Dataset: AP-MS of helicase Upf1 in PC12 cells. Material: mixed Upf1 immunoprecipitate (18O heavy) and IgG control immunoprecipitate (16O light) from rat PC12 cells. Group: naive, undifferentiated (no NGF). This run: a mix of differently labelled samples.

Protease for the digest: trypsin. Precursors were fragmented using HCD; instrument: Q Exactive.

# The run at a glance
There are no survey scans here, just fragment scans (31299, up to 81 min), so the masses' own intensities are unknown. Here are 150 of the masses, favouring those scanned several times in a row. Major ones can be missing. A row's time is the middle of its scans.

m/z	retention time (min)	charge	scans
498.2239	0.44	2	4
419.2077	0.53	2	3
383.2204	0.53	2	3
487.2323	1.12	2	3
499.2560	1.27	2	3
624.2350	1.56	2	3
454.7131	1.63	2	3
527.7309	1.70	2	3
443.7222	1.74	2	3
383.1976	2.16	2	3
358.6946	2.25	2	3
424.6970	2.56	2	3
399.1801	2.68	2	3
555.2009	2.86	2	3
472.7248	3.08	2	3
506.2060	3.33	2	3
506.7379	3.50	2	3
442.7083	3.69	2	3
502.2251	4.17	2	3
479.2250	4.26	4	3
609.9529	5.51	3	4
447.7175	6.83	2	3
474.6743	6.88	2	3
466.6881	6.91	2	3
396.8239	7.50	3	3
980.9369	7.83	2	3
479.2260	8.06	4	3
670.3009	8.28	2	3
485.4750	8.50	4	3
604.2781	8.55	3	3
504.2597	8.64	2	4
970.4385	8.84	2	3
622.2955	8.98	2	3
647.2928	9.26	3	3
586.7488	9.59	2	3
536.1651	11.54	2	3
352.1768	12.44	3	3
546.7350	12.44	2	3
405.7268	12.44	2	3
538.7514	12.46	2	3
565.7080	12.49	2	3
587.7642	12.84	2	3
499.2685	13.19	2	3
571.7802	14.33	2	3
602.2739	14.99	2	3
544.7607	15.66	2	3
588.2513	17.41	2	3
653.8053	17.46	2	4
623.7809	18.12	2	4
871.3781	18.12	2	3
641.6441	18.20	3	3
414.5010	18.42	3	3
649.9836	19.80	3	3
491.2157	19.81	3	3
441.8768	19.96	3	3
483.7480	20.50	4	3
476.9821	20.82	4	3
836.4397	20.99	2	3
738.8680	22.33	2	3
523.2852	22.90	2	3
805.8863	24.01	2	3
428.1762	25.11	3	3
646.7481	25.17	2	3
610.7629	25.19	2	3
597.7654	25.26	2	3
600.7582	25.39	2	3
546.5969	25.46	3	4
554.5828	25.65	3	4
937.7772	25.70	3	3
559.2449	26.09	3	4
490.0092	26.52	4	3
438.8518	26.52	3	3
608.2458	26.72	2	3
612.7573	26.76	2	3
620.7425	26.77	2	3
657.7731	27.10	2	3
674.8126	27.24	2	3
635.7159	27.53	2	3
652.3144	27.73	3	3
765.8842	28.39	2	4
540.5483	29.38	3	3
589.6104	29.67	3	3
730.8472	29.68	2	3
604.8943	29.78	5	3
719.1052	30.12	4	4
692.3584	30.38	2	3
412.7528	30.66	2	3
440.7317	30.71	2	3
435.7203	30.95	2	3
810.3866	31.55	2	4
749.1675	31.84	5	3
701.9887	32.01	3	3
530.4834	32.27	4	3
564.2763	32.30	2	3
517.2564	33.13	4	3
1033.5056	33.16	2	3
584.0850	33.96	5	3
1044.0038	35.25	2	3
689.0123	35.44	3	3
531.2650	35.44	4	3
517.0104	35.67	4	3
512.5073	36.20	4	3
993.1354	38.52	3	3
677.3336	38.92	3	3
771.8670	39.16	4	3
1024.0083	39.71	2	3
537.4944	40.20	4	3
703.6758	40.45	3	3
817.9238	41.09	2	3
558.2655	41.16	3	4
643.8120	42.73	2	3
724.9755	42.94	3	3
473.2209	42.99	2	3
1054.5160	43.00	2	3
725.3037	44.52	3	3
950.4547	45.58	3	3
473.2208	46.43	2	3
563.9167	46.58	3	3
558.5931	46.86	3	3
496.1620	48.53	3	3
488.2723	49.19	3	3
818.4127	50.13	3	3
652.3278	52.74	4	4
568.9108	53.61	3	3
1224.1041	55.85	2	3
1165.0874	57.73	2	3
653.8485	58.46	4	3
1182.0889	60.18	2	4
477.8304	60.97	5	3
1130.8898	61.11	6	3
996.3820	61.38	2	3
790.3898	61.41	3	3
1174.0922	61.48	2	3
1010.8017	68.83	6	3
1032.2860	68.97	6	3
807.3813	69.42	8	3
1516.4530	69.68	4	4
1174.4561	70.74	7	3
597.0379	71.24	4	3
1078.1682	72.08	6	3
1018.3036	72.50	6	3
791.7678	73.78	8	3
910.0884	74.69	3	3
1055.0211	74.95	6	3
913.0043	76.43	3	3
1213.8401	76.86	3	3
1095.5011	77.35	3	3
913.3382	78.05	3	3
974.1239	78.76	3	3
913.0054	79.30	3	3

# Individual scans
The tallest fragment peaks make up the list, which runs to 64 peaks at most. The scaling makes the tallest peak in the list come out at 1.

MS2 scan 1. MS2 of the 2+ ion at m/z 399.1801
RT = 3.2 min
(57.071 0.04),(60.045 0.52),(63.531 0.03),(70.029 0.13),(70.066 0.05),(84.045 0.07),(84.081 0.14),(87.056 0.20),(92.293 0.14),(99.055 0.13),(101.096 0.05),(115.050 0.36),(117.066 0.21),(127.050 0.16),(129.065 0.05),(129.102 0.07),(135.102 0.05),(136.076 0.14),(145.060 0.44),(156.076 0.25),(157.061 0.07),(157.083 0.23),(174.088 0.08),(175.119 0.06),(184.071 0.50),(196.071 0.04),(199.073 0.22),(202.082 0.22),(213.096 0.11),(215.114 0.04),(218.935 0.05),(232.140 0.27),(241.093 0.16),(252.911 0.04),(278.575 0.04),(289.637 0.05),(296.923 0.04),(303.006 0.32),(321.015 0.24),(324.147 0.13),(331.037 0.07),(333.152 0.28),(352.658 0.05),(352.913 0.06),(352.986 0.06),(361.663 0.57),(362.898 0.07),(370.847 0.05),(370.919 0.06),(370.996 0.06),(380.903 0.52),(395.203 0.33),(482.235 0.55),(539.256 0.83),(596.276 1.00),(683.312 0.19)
Interpretation: GGSGGSYGR
Probability: 0.99
Alternative assignments: n/a
Annotation:
- y1, 175.119
- y2, 232.140
- y3, 395.203
- y4, 482.235
- y5, 539.256
- y6, 596.276
- y7, 683.312
- b2, 115.050
- b3, 202.082
- y2-NH3, 215.114
- y6-H2O 2+, 289.637
- y7-H2O 2+, 333.152
- y8-H2O 2+, 361.663
- b3-H2O, 184.071
- b4-H2O, 241.093
- a2, 87.056
- a3, 174.088
- int GS-CO, 117.066
- int GS-H2O, 127.050
- int GS, 145.060
- imm S, 60.045
- imm Y, 136.076

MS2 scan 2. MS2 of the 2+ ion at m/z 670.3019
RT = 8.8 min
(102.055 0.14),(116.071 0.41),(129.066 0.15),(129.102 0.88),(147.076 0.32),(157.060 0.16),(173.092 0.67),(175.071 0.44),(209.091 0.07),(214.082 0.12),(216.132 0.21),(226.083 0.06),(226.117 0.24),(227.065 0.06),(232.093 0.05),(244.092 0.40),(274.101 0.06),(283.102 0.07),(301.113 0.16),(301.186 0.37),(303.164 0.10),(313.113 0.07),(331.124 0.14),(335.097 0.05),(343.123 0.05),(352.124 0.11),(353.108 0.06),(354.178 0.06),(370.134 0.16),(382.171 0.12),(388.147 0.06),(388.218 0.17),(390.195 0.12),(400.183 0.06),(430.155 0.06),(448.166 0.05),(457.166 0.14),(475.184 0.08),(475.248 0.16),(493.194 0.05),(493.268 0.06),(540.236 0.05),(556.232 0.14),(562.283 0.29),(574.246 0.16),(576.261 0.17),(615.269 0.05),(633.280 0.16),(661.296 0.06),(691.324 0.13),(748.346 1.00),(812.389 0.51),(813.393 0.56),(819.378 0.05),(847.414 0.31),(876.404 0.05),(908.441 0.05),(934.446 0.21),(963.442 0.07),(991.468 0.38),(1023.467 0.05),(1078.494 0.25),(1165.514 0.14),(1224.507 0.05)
Interpretation: SSSSGSVGESSSKGP
Probability: 0.99
Alternative assignments: n/a
Annotation:
- y1, 116.071
- y2, 173.092
- y3, 301.186
- y4, 388.218
- y5, 475.248
- y6, 562.283
- y7, 691.324
- y8, 748.346
- y9, 847.414
- y10, 934.446
- y11, 991.468
- y12, 1078.494
- b2, 175.071
- b2-H2O, 157.060
- b3-H2O, 244.092
- b4-H2O, 331.124
- b5-H2O, 388.147
- b7-H2O, 574.246
- a2, 147.076
- p-H2O 2+, 661.296
- int SSG-H2O, 214.082
- int SK, 216.132
- int SSG, 232.093
- int GES, 274.101
- int SSK, 303.164
- int SSSK, 390.195
- imm E, 102.055

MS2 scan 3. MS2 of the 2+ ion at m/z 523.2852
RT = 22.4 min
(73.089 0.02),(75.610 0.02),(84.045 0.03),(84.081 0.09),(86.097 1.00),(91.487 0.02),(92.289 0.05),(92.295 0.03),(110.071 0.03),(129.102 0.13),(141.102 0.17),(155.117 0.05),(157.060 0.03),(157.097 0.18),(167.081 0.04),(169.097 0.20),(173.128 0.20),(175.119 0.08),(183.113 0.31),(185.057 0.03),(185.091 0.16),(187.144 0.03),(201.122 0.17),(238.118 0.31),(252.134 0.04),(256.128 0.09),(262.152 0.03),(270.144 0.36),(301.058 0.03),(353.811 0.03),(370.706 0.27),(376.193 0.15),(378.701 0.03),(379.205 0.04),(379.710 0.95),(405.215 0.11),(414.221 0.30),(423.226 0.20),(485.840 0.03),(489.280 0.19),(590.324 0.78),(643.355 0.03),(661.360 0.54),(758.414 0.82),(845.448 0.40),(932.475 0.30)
Interpretation: LSSPATLNSR
Probability: 0.99
Alternative assignments: n/a
Annotation:
- y1, 175.119
- y2, 262.152
- y3, 376.193
- y4, 489.280
- y5, 590.324
- y6, 661.360
- y7, 758.414
- y7 2+, 379.710
- y8, 845.448
- y8 2+, 423.226
- y9, 932.475
- b2, 201.122
- y6-H2O, 643.355
- y7-H2O 2+, 370.706
- y8-H2O 2+, 414.221
- b2-H2O, 183.113
- b3-H2O, 270.144
- a2, 173.128
- int PA-CO, 141.102
- int SP-CO, 157.097
- int SP-H2O, 167.081
- int PA, 169.097
- int SP, 185.091
- int SPA-H2O, 238.118
- int SPA, 256.128
- imm L/I, 86.097

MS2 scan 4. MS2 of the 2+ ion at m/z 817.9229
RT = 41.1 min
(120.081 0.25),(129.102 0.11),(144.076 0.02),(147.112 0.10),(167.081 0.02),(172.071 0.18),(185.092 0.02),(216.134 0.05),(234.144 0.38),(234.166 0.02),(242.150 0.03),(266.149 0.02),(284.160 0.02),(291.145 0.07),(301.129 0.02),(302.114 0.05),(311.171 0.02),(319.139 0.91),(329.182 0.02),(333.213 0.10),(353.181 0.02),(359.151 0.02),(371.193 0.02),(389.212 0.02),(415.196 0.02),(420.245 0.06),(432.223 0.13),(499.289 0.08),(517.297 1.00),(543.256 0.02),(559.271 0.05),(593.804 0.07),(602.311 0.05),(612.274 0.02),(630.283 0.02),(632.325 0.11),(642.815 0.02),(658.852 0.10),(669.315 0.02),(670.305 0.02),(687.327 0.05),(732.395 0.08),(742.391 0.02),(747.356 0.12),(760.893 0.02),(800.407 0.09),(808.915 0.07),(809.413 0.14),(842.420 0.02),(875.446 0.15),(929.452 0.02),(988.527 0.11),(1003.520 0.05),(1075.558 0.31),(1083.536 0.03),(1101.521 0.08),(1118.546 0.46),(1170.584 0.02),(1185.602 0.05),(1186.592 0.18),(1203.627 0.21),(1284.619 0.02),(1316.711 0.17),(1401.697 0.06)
Interpretation: NGFIQSLKDDPSVSK
Probability: 0.99
Alternative assignments: n/a
Annotation:
- y1, 147.112
- y2, 234.144
- y3, 333.213
- y4, 420.245
- y5, 517.297
- y6, 632.325
- y7, 747.356
- y8, 875.446
- y9, 988.527
- y10, 1075.558
- y11, 1203.627
- y11 2+, 602.311
- y12, 1316.711
- y12 2+, 658.852
- y13 2+, 732.395
- y14 2+, 760.893
- b2, 172.071
- b3, 319.139
- b4, 432.223
- b9, 1003.520
- b10, 1118.546
- b13, 1401.697
- y1-H2O, 129.102
- y2-H2O, 216.134
- y5-H2O, 499.289
- y11-H2O, 1185.602
- y11-NH3, 1186.592
- y11-NH3 2+, 593.804
- b3-H2O, 301.129
- b3-NH3, 302.114
- b4-NH3, 415.196
- b5-NH3, 543.256
- b6-NH3, 630.283
- b7-H2O, 742.391
- b10-NH3, 1101.521
- b12-H2O, 1284.619
- b12-H2O 2+, 642.815
- a2, 144.076
- a3, 291.145
- p-H2O 2+, 808.915
- p-NH3 2+, 809.413
- int PS-H2O, 167.081
- int PS, 185.092
- int IQ, 242.150
- int PSV-H2O, 266.149
- int PSV, 284.160
- int IQS-H2O, 311.171
- int IQS, 329.182
- int PSVS, 371.193
- imm F, 120.081

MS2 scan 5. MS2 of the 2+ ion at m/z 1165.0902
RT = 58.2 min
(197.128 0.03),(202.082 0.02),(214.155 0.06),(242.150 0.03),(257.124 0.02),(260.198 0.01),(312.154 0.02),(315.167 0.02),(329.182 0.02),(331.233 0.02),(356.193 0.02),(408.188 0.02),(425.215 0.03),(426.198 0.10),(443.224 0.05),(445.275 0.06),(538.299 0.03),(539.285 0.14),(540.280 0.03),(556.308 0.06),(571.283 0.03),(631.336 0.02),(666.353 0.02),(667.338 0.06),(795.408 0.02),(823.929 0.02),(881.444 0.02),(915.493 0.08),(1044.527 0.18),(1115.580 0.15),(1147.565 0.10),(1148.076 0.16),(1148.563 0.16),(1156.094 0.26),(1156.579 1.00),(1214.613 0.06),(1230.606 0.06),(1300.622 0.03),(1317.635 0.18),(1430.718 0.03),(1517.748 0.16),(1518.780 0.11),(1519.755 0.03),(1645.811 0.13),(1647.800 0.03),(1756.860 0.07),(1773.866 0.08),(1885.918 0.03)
Interpretation: QISNLQQSISDAEQRGENALK
Probability: 0.99
Alternative assignments: n/a
Annotation:
- y2, 260.198
- y3, 331.233
- y4, 445.275
- y6, 631.336
- y8, 915.493
- y10, 1115.580
- y11, 1230.606
- y12, 1317.635
- y13, 1430.718
- y14, 1517.748
- y15, 1645.811
- y16, 1773.866
- b2, 242.150
- b3, 329.182
- b4, 443.224
- b5, 556.308
- y12-NH3, 1300.622
- y16-NH3, 1756.860
- b3-NH3, 312.154
- b4-H2O, 425.215
- b4-NH3, 426.198
- b5-H2O, 538.299
- b5-NH3, 539.285
- b6-H2O, 666.353
- b6-NH3, 667.338
- b8-H2O, 881.444
- a2, 214.155
- p-H2O 2+, 1156.094
- p-NH3 2+, 1156.579
- int SN, 202.082
- int QQ, 257.124
- int ISN, 315.167
- int NLQ, 356.193

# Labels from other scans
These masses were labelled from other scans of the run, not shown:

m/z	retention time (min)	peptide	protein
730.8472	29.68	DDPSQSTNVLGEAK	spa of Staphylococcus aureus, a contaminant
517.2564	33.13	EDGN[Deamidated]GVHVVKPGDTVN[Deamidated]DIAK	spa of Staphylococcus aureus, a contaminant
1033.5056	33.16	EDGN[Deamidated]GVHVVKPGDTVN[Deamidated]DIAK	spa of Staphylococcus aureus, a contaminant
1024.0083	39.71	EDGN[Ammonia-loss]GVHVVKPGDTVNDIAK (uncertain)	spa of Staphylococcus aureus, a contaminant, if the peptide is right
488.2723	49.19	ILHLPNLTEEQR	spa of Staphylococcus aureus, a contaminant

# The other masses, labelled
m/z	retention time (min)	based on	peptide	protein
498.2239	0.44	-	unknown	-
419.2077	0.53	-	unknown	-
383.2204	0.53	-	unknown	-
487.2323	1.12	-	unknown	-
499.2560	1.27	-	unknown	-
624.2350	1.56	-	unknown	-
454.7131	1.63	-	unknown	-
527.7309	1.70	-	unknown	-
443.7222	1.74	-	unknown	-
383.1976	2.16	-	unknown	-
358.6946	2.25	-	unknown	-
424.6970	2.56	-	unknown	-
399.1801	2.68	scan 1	GGSGGSYGR	KRT9 of Homo sapiens (or a close relative), a contaminant
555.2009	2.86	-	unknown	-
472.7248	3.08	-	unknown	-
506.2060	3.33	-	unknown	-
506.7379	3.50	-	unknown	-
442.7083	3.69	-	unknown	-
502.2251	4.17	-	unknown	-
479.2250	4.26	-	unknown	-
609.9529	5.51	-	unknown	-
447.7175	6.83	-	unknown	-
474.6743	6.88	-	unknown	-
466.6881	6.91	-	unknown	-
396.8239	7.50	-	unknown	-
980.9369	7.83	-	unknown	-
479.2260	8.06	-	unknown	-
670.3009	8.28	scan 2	SSSSGSVGESSSKGP	KRT10 of Homo sapiens (or a close relative), a contaminant
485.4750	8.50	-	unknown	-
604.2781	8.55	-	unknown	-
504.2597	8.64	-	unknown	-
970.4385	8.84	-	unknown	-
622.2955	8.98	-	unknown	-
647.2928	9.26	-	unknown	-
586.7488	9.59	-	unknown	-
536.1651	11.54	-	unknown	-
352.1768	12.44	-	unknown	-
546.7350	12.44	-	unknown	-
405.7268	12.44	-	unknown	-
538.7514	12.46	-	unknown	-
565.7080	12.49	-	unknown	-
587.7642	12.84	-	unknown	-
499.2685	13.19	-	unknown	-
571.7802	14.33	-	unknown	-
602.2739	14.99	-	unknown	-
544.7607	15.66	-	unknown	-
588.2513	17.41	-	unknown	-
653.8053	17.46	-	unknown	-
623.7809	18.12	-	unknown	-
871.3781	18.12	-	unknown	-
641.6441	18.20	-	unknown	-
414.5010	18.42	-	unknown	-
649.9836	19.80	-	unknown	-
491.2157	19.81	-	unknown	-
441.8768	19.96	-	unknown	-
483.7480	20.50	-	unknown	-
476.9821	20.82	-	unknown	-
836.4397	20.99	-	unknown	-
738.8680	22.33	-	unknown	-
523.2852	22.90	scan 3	LSSPATLNSR	Trypsin (P00761) of Sus scrofa, a contaminant
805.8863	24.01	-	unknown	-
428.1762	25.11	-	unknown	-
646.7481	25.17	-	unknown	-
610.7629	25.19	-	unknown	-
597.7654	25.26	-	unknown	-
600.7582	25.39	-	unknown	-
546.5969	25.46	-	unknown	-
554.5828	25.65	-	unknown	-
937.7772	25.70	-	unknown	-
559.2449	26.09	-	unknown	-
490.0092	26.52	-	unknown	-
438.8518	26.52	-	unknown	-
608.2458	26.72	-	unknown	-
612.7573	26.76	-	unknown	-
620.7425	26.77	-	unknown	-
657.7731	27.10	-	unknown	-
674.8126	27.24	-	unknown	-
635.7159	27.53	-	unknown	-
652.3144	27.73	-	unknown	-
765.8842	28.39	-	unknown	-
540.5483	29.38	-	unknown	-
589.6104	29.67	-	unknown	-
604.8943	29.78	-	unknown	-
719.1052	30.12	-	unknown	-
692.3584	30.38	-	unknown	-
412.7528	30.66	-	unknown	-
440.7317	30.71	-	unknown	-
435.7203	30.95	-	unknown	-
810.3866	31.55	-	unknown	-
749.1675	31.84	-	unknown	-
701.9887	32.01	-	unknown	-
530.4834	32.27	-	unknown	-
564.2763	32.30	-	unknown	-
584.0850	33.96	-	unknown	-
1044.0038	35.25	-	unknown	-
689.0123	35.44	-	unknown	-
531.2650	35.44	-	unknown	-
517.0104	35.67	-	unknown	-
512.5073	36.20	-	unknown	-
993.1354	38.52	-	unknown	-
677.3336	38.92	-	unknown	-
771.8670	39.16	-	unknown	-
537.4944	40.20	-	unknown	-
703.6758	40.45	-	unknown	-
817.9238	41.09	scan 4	NGFIQSLKDDPSVSK	spa of Staphylococcus aureus, a contaminant
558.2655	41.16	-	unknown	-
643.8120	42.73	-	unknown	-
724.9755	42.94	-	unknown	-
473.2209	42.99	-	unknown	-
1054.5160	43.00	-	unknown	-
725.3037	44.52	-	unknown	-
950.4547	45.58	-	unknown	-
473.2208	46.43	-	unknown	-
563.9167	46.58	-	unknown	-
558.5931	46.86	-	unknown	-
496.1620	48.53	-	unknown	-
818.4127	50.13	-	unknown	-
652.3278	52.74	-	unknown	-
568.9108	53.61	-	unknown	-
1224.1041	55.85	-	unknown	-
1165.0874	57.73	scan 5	QISNLQQSISDAEQRGENALK	KRT1 of Homo sapiens (or a close relative), a contaminant
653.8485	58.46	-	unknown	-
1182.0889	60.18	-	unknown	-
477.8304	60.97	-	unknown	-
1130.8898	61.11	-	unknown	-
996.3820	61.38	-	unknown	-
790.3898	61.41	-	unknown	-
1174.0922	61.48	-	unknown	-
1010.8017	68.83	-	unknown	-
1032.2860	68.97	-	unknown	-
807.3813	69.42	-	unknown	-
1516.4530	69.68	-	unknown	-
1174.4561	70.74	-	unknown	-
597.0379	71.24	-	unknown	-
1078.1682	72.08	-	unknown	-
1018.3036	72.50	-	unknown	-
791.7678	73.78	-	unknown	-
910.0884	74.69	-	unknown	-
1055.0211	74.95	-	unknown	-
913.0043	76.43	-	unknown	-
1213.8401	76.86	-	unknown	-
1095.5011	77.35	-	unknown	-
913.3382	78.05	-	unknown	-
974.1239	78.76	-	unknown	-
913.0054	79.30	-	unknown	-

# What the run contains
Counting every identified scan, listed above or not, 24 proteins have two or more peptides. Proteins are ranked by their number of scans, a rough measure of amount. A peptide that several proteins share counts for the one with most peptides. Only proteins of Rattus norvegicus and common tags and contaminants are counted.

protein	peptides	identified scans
Immunoglobulin G-binding protein A (spa, P38507, Staphylococcus aureus), a common contaminant	92	247
Keratin, type II cytoskeletal 1 (KRT1, P04264, Homo sapiens), a common contaminant	58	88
Keratin, type I cytoskeletal 10 (KRT10, P13645, Homo sapiens), a common contaminant	33	66
Keratin, type II cytoskeletal 2 epidermal (KRT2, P35908, Homo sapiens), a common contaminant	33	50
Keratin, type I cytoskeletal 9 (KRT9, P35527, Homo sapiens), a common contaminant	22	43
Hornerin (HRNR, Q86YZ3, Homo sapiens), a common contaminant	20	30
Trypsin (P00761, Sus scrofa), a common contaminant	7	26
Keratin, type I cytoskeletal 14 (KRT14, P02533, Homo sapiens), a common contaminant	13	15
Keratin, type II cytoskeletal 5 (Krt5, Q6P6Q2), a common contaminant	12	13
Keratin, type II cytoskeletal 6A (KRT6A, P02538, Homo sapiens), a common contaminant	6	9
Dermcidin (DCD, P81605, Homo sapiens), a common contaminant	7	8
Keratin, type II cytoskeletal 5 (KRT5, P13647, Homo sapiens), a common contaminant	5	6
Desmoplakin (Dsp, F1LMV6)	5	5
Albumin (ALB, P02769, Bos taurus), a common contaminant	4	5
Keratin, type I cytoskeletal 16 (KRT16, P08779, Homo sapiens), a common contaminant	4	4
Regulator of nonsense transcripts 1 (Upf1, A0A0U1RS25)	4	4
Beta-lactoglobulin (LGB, P02754, Bos taurus), a common contaminant	3	4
Junction plakoglobin (Jup, Q6P0K8)	3	3
Desmoglein-1 (DSG1, Q02413, Homo sapiens), a common contaminant	3	3
Filaggrin-2 (FLG2, Q5D862, Homo sapiens), a common contaminant	3	3
Ubiquitin-ribosomal protein eL40 fusion protein (Uba52, P62986) (or a close relative)	2	3
Polyadenylate-binding protein 1 (Pabpc1, Q9EPH8)	2	2
Tyrosine 3-monooxygenase (Th, P04177)	2	2
Alpha-2-HS-glycoprotein (AHSG, P12763, Bos taurus), a common contaminant	2	2